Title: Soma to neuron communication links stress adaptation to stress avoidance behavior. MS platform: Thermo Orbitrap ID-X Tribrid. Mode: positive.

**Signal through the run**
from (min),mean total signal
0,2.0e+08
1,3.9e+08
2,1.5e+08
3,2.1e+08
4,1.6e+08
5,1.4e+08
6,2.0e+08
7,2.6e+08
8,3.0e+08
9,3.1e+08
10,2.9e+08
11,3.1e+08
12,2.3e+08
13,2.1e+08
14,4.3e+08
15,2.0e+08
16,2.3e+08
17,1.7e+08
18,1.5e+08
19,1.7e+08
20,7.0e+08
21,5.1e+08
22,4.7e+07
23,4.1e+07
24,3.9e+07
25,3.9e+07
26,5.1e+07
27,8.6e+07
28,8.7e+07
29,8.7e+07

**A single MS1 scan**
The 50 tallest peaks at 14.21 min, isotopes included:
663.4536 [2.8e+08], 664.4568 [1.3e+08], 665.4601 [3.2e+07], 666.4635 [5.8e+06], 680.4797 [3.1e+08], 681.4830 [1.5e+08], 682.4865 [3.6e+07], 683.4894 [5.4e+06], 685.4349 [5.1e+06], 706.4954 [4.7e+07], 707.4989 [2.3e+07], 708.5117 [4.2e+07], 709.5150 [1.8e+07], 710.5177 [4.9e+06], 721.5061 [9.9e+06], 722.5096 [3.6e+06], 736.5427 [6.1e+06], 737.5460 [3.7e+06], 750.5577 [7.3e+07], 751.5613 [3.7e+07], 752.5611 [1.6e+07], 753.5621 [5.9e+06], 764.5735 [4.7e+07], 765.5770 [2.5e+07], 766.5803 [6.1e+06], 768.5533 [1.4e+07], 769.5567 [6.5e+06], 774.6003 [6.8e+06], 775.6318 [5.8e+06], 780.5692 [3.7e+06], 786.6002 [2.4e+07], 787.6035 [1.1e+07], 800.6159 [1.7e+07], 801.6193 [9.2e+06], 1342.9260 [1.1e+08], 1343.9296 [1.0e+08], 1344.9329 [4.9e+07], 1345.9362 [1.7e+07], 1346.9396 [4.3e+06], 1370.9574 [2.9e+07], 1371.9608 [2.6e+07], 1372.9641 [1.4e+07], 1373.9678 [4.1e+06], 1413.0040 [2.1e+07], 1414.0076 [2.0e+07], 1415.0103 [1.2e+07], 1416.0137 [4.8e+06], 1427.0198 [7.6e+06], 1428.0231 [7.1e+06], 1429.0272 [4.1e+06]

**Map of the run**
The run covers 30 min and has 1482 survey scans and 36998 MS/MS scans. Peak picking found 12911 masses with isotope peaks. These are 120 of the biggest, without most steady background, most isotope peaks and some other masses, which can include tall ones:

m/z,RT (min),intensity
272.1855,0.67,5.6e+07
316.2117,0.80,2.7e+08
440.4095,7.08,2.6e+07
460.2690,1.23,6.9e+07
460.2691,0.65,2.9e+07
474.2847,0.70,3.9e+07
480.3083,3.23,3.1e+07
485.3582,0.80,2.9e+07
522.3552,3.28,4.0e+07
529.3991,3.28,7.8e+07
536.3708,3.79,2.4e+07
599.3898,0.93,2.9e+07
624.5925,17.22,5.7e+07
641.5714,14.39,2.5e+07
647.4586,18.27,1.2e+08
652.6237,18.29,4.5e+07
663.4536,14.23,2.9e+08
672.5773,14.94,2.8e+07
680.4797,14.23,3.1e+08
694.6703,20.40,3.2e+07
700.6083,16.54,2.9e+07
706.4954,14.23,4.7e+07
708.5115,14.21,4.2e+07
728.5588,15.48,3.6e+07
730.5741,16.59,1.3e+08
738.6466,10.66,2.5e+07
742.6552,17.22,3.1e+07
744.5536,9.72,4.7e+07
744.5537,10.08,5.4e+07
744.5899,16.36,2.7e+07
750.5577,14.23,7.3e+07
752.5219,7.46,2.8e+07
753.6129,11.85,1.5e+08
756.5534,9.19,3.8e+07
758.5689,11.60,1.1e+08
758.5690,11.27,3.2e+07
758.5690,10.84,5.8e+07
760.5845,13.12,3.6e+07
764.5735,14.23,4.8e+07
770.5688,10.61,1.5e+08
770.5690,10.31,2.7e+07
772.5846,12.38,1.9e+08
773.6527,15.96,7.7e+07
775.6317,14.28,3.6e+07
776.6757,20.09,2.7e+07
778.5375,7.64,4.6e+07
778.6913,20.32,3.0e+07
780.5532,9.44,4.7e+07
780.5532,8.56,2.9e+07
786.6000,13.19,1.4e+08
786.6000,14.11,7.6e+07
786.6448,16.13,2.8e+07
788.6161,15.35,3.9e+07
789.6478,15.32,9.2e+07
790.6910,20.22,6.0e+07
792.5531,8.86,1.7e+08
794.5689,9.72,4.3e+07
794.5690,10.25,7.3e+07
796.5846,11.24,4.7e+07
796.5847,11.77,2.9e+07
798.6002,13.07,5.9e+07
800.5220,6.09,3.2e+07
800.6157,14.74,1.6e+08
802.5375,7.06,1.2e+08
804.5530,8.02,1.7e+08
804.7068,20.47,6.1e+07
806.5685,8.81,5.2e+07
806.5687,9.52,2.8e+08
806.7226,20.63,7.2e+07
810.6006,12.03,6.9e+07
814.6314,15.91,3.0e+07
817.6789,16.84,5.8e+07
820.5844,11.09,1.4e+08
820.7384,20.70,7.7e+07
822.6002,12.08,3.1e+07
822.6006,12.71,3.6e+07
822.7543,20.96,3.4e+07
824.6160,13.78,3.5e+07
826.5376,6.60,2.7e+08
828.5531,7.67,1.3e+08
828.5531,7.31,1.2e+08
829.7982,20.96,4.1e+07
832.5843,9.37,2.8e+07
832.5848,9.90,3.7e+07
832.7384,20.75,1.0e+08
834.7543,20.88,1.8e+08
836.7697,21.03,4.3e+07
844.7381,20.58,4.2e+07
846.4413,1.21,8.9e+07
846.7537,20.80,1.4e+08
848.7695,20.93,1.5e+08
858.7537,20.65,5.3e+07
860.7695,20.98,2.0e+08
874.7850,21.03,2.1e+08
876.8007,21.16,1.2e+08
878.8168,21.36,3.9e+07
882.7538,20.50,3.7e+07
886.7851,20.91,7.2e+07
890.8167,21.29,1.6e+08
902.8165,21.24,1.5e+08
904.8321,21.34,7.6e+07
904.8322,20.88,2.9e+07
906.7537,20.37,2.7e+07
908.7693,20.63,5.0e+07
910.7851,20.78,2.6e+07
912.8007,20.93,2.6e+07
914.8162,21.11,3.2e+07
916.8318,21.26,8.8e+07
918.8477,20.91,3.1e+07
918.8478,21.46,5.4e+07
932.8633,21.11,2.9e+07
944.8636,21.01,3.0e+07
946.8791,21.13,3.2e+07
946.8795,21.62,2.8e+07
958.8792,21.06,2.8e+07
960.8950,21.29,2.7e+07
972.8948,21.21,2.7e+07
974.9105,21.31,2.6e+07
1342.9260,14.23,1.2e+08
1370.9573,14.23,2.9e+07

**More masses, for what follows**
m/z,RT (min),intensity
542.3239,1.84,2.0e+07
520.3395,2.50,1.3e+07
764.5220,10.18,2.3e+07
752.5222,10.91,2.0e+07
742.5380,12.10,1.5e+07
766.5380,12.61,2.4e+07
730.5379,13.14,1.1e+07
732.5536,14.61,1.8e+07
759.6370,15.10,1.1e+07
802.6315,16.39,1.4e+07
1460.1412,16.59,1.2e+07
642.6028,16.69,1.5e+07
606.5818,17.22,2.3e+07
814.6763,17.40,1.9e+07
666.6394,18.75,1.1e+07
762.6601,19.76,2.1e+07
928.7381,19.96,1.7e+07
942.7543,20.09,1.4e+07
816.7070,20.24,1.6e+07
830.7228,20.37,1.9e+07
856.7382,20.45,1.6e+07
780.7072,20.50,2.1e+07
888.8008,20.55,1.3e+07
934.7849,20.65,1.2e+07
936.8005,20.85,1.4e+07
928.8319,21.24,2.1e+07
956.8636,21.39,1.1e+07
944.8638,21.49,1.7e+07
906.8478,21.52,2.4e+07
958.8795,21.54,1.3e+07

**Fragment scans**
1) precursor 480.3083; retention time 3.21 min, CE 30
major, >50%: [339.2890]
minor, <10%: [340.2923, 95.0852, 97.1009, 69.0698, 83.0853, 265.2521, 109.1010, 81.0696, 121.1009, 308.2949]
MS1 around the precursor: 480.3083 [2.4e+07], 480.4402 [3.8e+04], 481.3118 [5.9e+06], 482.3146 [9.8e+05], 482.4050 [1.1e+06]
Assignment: Fragments are those of a lysophosphatidylethanolamine. Mass fits LPE 18:1, C23H46NO7P, as [M+H]+. The chain is known only by its carbons and double bonds.
Peaks: m/z 95.0852 C7H11+; m/z 339.2890 C21H39O3+ (loss of C2H8NO4P)

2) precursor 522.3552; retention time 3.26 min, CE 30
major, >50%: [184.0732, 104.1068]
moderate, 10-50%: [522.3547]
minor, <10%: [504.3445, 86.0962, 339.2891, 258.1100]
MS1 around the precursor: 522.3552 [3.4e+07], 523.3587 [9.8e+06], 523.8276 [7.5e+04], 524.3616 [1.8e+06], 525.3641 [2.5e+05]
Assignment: [M+H]+ of LPC 18:1, C26H52NO7P (rule-based lipid annotation).
Peaks: m/z 86.0962 C5H12N+; m/z 104.1068 C5H14NO+; m/z 184.0732 C5H15NO4P+; m/z 504.3445 C26H51NO6P+ (loss of H2O); m/z 522.3547 precursor

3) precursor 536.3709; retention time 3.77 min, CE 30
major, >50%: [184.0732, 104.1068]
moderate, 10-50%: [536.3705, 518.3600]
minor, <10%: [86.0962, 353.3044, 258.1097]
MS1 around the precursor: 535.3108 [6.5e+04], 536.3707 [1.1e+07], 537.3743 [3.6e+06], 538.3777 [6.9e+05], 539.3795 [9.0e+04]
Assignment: LPC 19:1, C27H54NO7P, [M+H]+; lysophosphatidylcholine by its class-specific fragments.
Peaks: m/z 86.0962 C5H12N+; m/z 104.1068 C5H14NO+; m/z 184.0732 C5H15NO4P+; m/z 518.3600 C27H53NO6P+ (loss of H2O); m/z 536.3705 precursor

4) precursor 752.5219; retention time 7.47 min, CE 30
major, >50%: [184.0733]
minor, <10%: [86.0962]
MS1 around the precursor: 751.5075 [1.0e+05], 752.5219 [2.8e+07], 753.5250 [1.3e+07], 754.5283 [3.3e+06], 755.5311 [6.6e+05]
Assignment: Lipid PC 34:5 (C42H74NO8P, [M+H]+); chains and positions are not fixed. Confidence 0.99.
Peaks: m/z 184.0733 C5H15NO4P+

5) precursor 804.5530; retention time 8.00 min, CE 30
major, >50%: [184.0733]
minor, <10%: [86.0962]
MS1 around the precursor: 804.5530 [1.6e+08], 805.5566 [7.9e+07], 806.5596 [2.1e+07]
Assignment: Lipid PC 38:7 (C46H78NO8P, [M+H]+); chains and positions are not fixed. Confidence 1.00.
Peaks: m/z 184.0733 C5H15NO4P+

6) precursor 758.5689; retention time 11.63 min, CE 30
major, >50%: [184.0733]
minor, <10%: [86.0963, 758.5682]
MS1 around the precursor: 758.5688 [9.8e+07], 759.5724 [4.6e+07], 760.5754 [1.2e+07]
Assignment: Lipid PC 34:2 (C42H80NO8P, [M+H]+); chains and positions are not fixed. Confidence 0.99.
Peaks: m/z 184.0733 C5H15NO4P+; m/z 758.5682 precursor

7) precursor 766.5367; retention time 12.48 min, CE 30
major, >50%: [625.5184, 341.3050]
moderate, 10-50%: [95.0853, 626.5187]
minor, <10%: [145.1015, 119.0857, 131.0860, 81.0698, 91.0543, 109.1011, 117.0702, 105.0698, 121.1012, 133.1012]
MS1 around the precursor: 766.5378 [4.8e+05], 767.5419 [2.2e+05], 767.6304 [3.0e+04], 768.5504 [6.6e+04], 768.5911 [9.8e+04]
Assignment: phosphatidylethanolamine; PE 38:5; C43H76NO8P; [M+H]+.
Peaks: m/z 81.0698 C6H9+; m/z 91.0543 C7H7+; m/z 95.0853 C7H11+; m/z 105.0698 C8H9+; m/z 109.1011 C8H13+; m/z 117.0702 C9H9+; m/z 119.0857 C9H11+; m/z 121.1012 C9H13+; m/z 131.0860 C10H11+; m/z 133.1012 C10H13+; m/z 145.1015 C11H13+; m/z 341.3050 C21H41O3+; m/z 625.5184 C41H69O4+ (loss of C2H8NO4P)

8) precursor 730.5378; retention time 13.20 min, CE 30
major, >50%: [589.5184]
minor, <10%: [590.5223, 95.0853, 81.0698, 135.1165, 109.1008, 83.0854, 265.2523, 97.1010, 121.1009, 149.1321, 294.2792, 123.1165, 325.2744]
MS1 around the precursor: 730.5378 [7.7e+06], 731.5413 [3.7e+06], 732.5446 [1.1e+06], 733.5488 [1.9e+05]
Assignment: Fragments are those of a phosphatidylethanolamine. Mass fits PE 35:2, C40H76NO8P, as [M+H]+. Only the total of carbons and double bonds is known.
Peaks: m/z 81.0698 C6H9+; m/z 83.0854 C6H11+; m/z 95.0853 C7H11+; m/z 97.1010 C7H13+; m/z 109.1008 C8H13+; m/z 121.1009 C9H13+; m/z 135.1165 C10H15+; m/z 265.2523 C18H33O+; m/z 589.5184 C38H69O4+ (loss of C2H8NO4P)

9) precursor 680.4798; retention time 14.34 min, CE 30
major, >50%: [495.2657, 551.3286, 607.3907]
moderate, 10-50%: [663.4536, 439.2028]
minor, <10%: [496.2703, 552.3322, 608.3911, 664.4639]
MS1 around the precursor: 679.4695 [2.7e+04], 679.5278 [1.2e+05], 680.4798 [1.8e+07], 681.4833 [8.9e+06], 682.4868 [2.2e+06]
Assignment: [M+NH4]+ of C42H63O4P, probably Tris(2,4-di-tert-butylphenyl)phosphate, CC(C)(C)c1ccc(OP(=O)(Oc2ccc(C(C)(C)C)cc2C(C)(C)C)Oc2ccc(C(C)(C)C)cc2C(C)(C)C)c(C(C)(C)C)c1. Confidence 0.79.
Ranked candidates for C42H63O4P [M+NH4]+: Tris(2,4-di-tert-butylphenyl)phosphate, CC(C)(C)c1ccc(OP(=O)(Oc2ccc(C(C)(C)C)cc2C(C)(C)C)Oc2ccc(C(C)(C)C)cc2C(C)(C)C)c(C(C)(C)C)c1 (0.79); not listed (0.21)
Peaks: m/z 439.2028 C26H32O4P+; m/z 495.2657 C30H40O4P+ (loss of C12H27N); m/z 551.3286 C34H48O4P+ (loss of C8H19N); m/z 607.3907 C38H56O4P+ (loss of C4H11N); m/z 663.4536 C42H64O4P+ (loss of NH3)

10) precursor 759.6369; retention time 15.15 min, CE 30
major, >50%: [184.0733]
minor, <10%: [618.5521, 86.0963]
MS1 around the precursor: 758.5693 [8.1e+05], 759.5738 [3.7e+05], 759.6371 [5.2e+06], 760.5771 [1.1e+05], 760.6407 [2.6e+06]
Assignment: Lipid SM 38:1;O2 (C43H87N2O6P, [M+H]+); chains and positions are not fixed. Confidence 1.00.
Peaks: m/z 184.0733 C5H15NO4P+

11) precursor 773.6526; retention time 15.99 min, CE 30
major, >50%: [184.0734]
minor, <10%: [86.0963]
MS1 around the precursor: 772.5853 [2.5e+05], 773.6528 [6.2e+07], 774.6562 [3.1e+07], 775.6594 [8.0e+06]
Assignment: Lipid SM 39:1;O2 (C44H89N2O6P, [M+H]+); chains and positions are not fixed. Confidence 0.97.
Peaks: m/z 184.0734 C5H15NO4P+

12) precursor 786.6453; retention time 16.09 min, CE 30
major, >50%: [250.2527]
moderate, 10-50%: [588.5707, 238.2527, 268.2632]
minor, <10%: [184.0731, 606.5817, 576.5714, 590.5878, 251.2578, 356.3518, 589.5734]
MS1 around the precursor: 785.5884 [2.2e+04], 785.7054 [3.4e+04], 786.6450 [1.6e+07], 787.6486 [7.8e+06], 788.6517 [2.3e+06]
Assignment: Lipid HexCer 39:1;O3 (C45H87NO9, [M+H]+); chains and positions are not fixed. Confidence 0.96.
Peaks: m/z 238.2527 C16H32N+; m/z 250.2527 C17H32N+; m/z 268.2632 C17H34NO+; m/z 576.5714 C38H74NO2+; m/z 588.5707 C39H74NO2+ (loss of C6H14O7); m/z 606.5817 C39H76NO3+ (loss of C6H12O6)

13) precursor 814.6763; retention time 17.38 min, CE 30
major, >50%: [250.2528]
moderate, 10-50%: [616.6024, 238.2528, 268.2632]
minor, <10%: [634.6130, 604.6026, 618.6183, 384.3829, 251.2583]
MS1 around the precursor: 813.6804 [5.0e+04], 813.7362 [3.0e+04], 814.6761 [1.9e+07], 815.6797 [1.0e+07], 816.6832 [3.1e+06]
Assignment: Lipid HexCer 41:1;O3 (C47H91NO9, [M+H]+); chains and positions are not fixed. Confidence 0.97.
Peaks: m/z 238.2528 C16H32N+; m/z 250.2528 C17H32N+; m/z 268.2632 C17H34NO+; m/z 384.3829 C24H50NO2+; m/z 604.6026 C40H78NO2+; m/z 616.6024 C41H78NO2+ (loss of C6H14O7); m/z 618.6183 C41H80NO2+ (loss of C6H12O7); m/z 634.6130 C41H80NO3+ (loss of C6H12O6)

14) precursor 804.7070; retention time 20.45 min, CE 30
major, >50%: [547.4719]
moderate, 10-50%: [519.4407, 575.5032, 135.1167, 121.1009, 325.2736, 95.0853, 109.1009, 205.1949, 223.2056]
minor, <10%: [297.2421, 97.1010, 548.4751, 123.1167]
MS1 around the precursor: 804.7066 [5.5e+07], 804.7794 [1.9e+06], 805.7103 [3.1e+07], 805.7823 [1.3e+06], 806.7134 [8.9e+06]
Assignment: [M+NH4]+ of TG 47:3, C50H90O6 (rule-based lipid annotation).
Peaks: m/z 95.0853 C7H11+; m/z 97.1010 C7H13+; m/z 109.1009 C8H13+; m/z 121.1009 C9H13+; m/z 123.1167 C9H15+; m/z 135.1167 C10H15+; m/z 205.1949 C15H25+; m/z 223.2056 C15H27O+; m/z 297.2421 C18H33O3+; m/z 325.2736 C20H37O3+; m/z 519.4407 C33H59O4+; m/z 547.4719 C35H63O4+; m/z 575.5032 C37H67O4+

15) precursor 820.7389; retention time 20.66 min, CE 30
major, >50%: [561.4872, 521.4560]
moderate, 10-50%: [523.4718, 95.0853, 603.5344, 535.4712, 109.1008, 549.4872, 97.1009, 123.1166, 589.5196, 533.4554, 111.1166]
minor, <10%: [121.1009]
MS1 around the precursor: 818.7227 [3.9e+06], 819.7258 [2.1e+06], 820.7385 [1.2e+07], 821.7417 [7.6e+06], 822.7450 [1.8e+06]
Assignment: triacylglycerol; TG 48:2; C51H94O6; [M+NH4]+.
Peaks: m/z 95.0853 C7H11+; m/z 97.1009 C7H13+; m/z 109.1008 C8H13+; m/z 111.1166 C8H15+; m/z 121.1009 C9H13+; m/z 123.1166 C9H15+; m/z 521.4560 C33H61O4+; m/z 523.4718 C33H63O4+; m/z 533.4554 C34H61O4+; m/z 535.4712 C34H63O4+; m/z 549.4872 C35H65O4+; m/z 561.4872 C36H65O4+; m/z 589.5196 C38H69O4+; m/z 603.5344 C39H71O4+

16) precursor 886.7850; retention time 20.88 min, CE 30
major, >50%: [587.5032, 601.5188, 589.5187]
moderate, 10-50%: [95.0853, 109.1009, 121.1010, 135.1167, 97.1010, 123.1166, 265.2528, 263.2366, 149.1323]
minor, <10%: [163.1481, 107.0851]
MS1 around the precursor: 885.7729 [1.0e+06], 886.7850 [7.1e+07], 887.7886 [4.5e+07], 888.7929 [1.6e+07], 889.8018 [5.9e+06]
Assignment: Lipid: TG 53:4 (C56H100O6, [M+NH4]+).
Peaks: m/z 95.0853 C7H11+; m/z 97.1010 C7H13+; m/z 107.0851 C8H11+; m/z 109.1009 C8H13+; m/z 121.1010 C9H13+; m/z 123.1166 C9H15+; m/z 135.1167 C10H15+; m/z 149.1323 C11H17+; m/z 163.1481 C12H19+; m/z 263.2366 C18H31O+; m/z 265.2528 C18H33O+; m/z 587.5032 C38H67O4+; m/z 589.5187 C38H69O4+; m/z 601.5188 C39H69O4+

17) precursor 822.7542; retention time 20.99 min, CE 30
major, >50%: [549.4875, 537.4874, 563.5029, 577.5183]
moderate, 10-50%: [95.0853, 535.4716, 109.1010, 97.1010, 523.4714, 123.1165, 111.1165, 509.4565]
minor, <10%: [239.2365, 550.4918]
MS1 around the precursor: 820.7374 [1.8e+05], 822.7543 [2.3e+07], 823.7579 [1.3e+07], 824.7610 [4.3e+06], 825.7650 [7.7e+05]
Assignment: Level 3: TG 48:1 | C51H96O6 | [M+NH4]+.
Peaks: m/z 95.0853 C7H11+; m/z 97.1010 C7H13+; m/z 109.1010 C8H13+; m/z 111.1165 C8H15+; m/z 123.1165 C9H15+; m/z 239.2365 C16H31O+; m/z 509.4565 C32H61O4+; m/z 523.4714 C33H63O4+; m/z 535.4716 C34H63O4+; m/z 537.4874 C34H65O4+; m/z 549.4875 C35H65O4+; m/z 563.5029 C36H67O4+; m/z 577.5183 C37H69O4+

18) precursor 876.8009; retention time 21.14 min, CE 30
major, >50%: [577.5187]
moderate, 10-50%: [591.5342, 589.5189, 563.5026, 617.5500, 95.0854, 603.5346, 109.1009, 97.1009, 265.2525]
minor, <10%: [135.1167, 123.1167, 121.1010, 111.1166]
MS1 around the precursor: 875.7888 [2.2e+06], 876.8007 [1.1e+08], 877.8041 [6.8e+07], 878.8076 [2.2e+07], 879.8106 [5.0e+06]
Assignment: Level 3: TG 52:2 | C55H102O6 | [M+NH4]+. Sum composition; the individual chains are not resolved.
Peaks: m/z 95.0854 C7H11+; m/z 97.1009 C7H13+; m/z 109.1009 C8H13+; m/z 111.1166 C8H15+; m/z 121.1010 C9H13+; m/z 123.1167 C9H15+; m/z 135.1167 C10H15+; m/z 265.2525 C18H33O+; m/z 563.5026 C36H67O4+; m/z 577.5187 C37H69O4+; m/z 589.5189 C38H69O4+; m/z 591.5342 C38H71O4+; m/z 603.5346 C39H71O4+; m/z 617.5500 C40H73O4+

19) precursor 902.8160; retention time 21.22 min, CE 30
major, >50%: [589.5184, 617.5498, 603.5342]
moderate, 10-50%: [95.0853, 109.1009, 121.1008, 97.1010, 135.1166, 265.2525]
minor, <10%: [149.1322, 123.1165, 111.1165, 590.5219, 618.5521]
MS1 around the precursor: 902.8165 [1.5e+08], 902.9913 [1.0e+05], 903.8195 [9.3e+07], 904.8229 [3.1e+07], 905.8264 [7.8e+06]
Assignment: triacylglycerol; TG 54:3; C57H104O6; [M+NH4]+.
Peaks: m/z 95.0853 C7H11+; m/z 97.1010 C7H13+; m/z 109.1009 C8H13+; m/z 111.1165 C8H15+; m/z 121.1008 C9H13+; m/z 123.1165 C9H15+; m/z 135.1166 C10H15+; m/z 149.1322 C11H17+; m/z 265.2525 C18H33O+; m/z 589.5184 C38H69O4+; m/z 603.5342 C39H71O4+; m/z 617.5498 C40H73O4+

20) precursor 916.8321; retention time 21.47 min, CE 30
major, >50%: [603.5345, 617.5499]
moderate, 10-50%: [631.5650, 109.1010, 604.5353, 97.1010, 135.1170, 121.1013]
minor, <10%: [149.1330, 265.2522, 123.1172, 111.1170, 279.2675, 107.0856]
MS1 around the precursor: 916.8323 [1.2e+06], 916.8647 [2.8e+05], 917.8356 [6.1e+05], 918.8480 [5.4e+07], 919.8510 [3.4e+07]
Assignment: Level 3: TG 55:3 | C58H106O6 | [M+NH4]+.
Peaks: m/z 97.1010 C7H13+; m/z 107.0856 C8H11+; m/z 109.1010 C8H13+; m/z 111.1170 C8H15+; m/z 121.1013 C9H13+; m/z 123.1172 C9H15+; m/z 135.1170 C10H15+; m/z 149.1330 C11H17+; m/z 265.2522 C18H33O+; m/z 279.2675 C19H35O+; m/z 603.5345 C39H71O4+; m/z 617.5499 C40H73O4+; m/z 631.5650 C41H75O4+

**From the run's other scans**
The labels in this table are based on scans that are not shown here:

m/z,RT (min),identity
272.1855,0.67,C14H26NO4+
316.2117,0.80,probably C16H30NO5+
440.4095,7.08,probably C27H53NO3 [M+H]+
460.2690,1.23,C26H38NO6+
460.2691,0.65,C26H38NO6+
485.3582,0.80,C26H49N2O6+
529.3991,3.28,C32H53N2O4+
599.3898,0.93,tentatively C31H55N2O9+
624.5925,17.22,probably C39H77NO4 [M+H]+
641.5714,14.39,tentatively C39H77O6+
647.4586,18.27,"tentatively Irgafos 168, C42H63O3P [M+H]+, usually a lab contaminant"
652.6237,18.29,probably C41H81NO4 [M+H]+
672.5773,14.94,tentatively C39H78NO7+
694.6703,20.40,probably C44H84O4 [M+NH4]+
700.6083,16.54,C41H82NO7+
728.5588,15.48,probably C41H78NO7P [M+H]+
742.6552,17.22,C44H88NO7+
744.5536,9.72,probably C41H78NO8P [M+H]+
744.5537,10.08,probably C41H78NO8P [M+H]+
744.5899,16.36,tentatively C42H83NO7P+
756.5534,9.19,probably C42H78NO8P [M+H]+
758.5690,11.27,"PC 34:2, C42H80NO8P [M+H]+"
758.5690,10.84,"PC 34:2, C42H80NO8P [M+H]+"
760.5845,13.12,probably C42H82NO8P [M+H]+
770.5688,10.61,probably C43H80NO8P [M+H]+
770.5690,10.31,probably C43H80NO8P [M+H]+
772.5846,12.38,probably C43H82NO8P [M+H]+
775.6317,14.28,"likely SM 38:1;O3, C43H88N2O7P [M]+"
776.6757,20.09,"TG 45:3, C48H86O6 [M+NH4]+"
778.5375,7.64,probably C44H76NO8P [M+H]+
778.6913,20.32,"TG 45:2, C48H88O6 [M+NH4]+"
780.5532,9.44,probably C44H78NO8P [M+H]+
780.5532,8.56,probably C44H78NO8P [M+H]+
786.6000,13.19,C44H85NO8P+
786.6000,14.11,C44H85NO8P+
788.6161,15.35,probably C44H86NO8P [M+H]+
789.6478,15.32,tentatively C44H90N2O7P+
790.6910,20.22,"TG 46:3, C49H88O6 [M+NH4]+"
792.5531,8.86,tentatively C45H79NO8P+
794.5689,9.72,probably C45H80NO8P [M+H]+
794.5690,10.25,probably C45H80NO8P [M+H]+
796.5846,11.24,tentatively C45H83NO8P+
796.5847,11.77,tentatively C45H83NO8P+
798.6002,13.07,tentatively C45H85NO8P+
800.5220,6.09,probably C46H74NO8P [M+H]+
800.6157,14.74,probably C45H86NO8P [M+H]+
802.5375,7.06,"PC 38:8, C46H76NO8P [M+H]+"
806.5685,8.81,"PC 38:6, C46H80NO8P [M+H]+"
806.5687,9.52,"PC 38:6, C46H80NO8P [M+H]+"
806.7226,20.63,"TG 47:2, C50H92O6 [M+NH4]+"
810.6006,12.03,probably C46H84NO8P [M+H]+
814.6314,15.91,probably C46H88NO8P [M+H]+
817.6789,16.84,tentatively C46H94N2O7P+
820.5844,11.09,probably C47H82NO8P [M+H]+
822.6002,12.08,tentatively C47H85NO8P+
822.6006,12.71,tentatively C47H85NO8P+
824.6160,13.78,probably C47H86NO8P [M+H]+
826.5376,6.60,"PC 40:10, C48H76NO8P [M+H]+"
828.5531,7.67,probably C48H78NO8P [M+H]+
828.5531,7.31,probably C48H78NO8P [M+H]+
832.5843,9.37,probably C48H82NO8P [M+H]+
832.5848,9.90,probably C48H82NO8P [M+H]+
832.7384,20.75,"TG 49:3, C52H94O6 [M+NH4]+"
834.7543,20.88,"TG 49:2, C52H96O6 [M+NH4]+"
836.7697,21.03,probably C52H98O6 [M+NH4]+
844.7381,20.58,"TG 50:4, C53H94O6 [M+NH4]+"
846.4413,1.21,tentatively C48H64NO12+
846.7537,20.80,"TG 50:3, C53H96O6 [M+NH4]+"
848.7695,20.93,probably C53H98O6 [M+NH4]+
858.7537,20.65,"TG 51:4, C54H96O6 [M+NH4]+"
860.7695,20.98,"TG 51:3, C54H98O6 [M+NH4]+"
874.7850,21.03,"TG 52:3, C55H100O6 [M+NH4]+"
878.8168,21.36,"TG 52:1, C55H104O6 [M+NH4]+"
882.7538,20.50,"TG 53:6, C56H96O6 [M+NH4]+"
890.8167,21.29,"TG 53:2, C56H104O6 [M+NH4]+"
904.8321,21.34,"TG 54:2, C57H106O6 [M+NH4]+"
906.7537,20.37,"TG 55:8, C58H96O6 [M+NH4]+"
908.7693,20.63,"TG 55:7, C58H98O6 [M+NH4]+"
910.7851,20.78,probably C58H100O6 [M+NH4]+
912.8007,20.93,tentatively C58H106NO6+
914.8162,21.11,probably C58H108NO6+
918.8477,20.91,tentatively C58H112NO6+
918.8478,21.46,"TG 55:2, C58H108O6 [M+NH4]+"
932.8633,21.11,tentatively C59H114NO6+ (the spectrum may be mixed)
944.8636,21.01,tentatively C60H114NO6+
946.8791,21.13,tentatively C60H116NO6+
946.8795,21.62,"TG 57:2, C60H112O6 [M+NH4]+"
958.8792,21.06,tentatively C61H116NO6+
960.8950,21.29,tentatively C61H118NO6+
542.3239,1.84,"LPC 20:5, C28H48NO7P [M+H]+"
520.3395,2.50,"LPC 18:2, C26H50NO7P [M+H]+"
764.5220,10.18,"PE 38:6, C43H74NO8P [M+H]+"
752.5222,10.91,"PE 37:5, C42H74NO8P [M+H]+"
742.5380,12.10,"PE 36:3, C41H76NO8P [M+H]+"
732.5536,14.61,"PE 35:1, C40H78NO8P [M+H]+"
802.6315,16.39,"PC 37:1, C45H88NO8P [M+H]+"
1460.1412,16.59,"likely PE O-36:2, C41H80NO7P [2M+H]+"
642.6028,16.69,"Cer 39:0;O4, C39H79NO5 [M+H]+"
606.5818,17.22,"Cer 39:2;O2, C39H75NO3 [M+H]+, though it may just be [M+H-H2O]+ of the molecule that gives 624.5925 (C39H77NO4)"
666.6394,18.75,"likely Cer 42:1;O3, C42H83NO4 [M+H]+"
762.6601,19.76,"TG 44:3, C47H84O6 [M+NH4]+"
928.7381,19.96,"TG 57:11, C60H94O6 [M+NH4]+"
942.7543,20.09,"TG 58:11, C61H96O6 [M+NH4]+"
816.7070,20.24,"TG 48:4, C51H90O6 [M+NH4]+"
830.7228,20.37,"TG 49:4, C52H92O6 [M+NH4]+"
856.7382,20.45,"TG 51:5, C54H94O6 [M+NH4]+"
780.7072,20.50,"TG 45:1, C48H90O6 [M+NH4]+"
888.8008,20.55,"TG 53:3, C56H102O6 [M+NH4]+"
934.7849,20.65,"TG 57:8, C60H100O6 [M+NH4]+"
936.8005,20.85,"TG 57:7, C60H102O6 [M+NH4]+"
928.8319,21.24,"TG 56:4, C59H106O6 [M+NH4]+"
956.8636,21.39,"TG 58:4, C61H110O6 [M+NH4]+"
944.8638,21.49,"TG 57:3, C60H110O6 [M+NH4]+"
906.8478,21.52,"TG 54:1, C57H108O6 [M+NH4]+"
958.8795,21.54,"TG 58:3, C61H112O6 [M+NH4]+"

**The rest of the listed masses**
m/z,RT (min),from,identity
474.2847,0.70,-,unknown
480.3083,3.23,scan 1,"LPE 18:1, C23H46NO7P [M+H]+"
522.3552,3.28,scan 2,"LPC 18:1, C26H52NO7P [M+H]+"
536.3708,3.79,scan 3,"LPC 19:1, C27H54NO7P [M+H]+"
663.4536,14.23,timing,"probably [M+H]+ of the molecule that gives 680.4797 (likely Tris(2,4-di-tert-butylphenyl)phosphate), usually a lab contaminant"
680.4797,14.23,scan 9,"likely Tris(2,4-di-tert-butylphenyl)phosphate, C42H63O4P [M+NH4]+, usually a lab contaminant"
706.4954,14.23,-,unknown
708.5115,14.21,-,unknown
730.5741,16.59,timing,probably [M+H]+ of the molecule that gives 1460.1412 (likely PE O-36:2)
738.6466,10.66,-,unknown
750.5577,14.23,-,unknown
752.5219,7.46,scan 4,"PC 34:5, C42H74NO8P [M+H]+"
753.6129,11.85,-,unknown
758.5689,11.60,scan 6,"PC 34:2, C42H80NO8P [M+H]+"
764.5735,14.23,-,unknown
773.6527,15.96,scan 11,"SM 39:1;O2, C44H89N2O6P [M+H]+"
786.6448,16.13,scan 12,"HexCer 39:1;O3, C45H87NO9 [M+H]+"
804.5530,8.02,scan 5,"PC 38:7, C46H78NO8P [M+H]+"
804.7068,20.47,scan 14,"TG 47:3, C50H90O6 [M+NH4]+"
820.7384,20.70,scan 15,"TG 48:2, C51H94O6 [M+NH4]+"
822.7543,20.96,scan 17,"TG 48:1, C51H96O6 [M+NH4]+"
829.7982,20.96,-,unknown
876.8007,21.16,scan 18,"TG 52:2, C55H102O6 [M+NH4]+"
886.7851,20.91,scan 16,"TG 53:4, C56H100O6 [M+NH4]+"
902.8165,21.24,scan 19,"TG 54:3, C57H104O6 [M+NH4]+"
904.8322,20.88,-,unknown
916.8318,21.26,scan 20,"TG 55:3, C58H106O6 [M+NH4]+"
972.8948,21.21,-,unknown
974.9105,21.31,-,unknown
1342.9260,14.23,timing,"probably [2M+NH4]+ of the molecule that gives 680.4797 (likely Tris(2,4-di-tert-butylphenyl)phosphate), usually a lab contaminant"
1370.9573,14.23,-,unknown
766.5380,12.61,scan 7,"PE 38:5, C43H76NO8P [M+H]+"
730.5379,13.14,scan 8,"PE 35:2, C40H76NO8P [M+H]+"
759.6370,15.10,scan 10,"SM 38:1;O2, C43H87N2O6P [M+H]+"
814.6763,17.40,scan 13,"HexCer 41:1;O3, C47H91NO9 [M+H]+"

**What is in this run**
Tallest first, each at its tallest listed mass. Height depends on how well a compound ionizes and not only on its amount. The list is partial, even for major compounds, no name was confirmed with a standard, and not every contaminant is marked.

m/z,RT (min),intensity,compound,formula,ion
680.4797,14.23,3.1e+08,"likely Tris(2,4-di-tert-butylphenyl)phosphate, usually a lab contaminant",C42H63O4P,[M+NH4]+
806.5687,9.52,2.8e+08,PC 38:6,C46H80NO8P,[M+H]+
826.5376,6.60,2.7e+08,PC 40:10,C48H76NO8P,[M+H]+
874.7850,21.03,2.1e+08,TG 52:3,C55H100O6,[M+NH4]+
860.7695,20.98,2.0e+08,TG 51:3,C54H98O6,[M+NH4]+
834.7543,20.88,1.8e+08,TG 49:2,C52H96O6,[M+NH4]+
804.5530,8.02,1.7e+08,PC 38:7,C46H78NO8P,[M+H]+
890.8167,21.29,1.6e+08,TG 53:2,C56H104O6,[M+NH4]+
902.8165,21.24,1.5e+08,TG 54:3,C57H104O6,[M+NH4]+
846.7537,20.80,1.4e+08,TG 50:3,C53H96O6,[M+NH4]+
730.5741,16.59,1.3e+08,likely PE O-36:2,C41H80NO7P,probably [M+H]+
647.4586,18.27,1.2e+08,"tentatively Irgafos 168, usually a lab contaminant",C42H63O3P,[M+H]+
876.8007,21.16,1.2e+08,TG 52:2,C55H102O6,[M+NH4]+
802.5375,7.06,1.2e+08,PC 38:8,C46H76NO8P,[M+H]+
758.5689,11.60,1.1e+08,PC 34:2,C42H80NO8P,[M+H]+
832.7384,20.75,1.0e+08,TG 49:3,C52H94O6,[M+NH4]+
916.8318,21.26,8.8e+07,TG 55:3,C58H106O6,[M+NH4]+
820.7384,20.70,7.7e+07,TG 48:2,C51H94O6,[M+NH4]+
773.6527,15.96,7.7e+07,SM 39:1;O2,C44H89N2O6P,[M+H]+
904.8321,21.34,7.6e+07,TG 54:2,C57H106O6,[M+NH4]+
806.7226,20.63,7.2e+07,TG 47:2,C50H92O6,[M+NH4]+
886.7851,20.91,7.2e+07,TG 53:4,C56H100O6,[M+NH4]+
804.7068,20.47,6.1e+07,TG 47:3,C50H90O6,[M+NH4]+
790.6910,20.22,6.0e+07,TG 46:3,C49H88O6,[M+NH4]+
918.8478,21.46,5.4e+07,TG 55:2,C58H108O6,[M+NH4]+
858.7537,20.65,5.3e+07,TG 51:4,C54H96O6,[M+NH4]+
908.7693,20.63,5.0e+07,TG 55:7,C58H98O6,[M+NH4]+
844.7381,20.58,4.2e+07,TG 50:4,C53H94O6,[M+NH4]+
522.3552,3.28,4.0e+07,LPC 18:1,C26H52NO7P,[M+H]+
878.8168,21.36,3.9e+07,TG 52:1,C55H104O6,[M+NH4]+
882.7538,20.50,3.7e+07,TG 53:6,C56H96O6,[M+NH4]+
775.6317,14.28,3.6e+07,likely SM 38:1;O3,C43H88N2O7P,[M]+
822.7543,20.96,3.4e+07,TG 48:1,C51H96O6,[M+NH4]+
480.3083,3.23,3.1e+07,LPE 18:1,C23H46NO7P,[M+H]+
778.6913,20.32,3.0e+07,TG 45:2,C48H88O6,[M+NH4]+
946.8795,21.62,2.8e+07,TG 57:2,C60H112O6,[M+NH4]+
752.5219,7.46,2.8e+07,PC 34:5,C42H74NO8P,[M+H]+
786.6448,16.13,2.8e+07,HexCer 39:1;O3,C45H87NO9,[M+H]+
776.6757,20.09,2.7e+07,TG 45:3,C48H86O6,[M+NH4]+
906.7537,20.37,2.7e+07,TG 55:8,C58H96O6,[M+NH4]+
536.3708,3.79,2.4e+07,LPC 19:1,C27H54NO7P,[M+H]+
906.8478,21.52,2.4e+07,TG 54:1,C57H108O6,[M+NH4]+
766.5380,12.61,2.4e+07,PE 38:5,C43H76NO8P,[M+H]+
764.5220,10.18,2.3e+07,PE 38:6,C43H74NO8P,[M+H]+
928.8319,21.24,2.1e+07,TG 56:4,C59H106O6,[M+NH4]+
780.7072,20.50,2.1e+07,TG 45:1,C48H90O6,[M+NH4]+
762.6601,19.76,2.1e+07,TG 44:3,C47H84O6,[M+NH4]+
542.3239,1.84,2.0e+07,LPC 20:5,C28H48NO7P,[M+H]+
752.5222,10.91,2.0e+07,PE 37:5,C42H74NO8P,[M+H]+
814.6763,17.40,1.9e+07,HexCer 41:1;O3,C47H91NO9,[M+H]+
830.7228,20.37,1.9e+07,TG 49:4,C52H92O6,[M+NH4]+
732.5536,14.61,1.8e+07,PE 35:1,C40H78NO8P,[M+H]+
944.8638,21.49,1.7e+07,TG 57:3,C60H110O6,[M+NH4]+
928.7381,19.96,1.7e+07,TG 57:11,C60H94O6,[M+NH4]+
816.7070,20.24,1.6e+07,TG 48:4,C51H90O6,[M+NH4]+
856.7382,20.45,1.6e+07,TG 51:5,C54H94O6,[M+NH4]+
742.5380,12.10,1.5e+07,PE 36:3,C41H76NO8P,[M+H]+
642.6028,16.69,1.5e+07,Cer 39:0;O4,C39H79NO5,[M+H]+
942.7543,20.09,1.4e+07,TG 58:11,C61H96O6,[M+NH4]+
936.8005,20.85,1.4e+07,TG 57:7,C60H102O6,[M+NH4]+
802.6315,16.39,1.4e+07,PC 37:1,C45H88NO8P,[M+H]+
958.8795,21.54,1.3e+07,TG 58:3,C61H112O6,[M+NH4]+
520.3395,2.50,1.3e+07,LPC 18:2,C26H50NO7P,[M+H]+
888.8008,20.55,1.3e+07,TG 53:3,C56H102O6,[M+NH4]+
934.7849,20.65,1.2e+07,TG 57:8,C60H100O6,[M+NH4]+
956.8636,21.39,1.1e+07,TG 58:4,C61H110O6,[M+NH4]+
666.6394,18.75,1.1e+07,likely Cer 42:1;O3,C42H83NO4,[M+H]+
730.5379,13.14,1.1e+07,PE 35:2,C40H76NO8P,[M+H]+
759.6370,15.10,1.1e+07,SM 38:1;O2,C43H87N2O6P,[M+H]+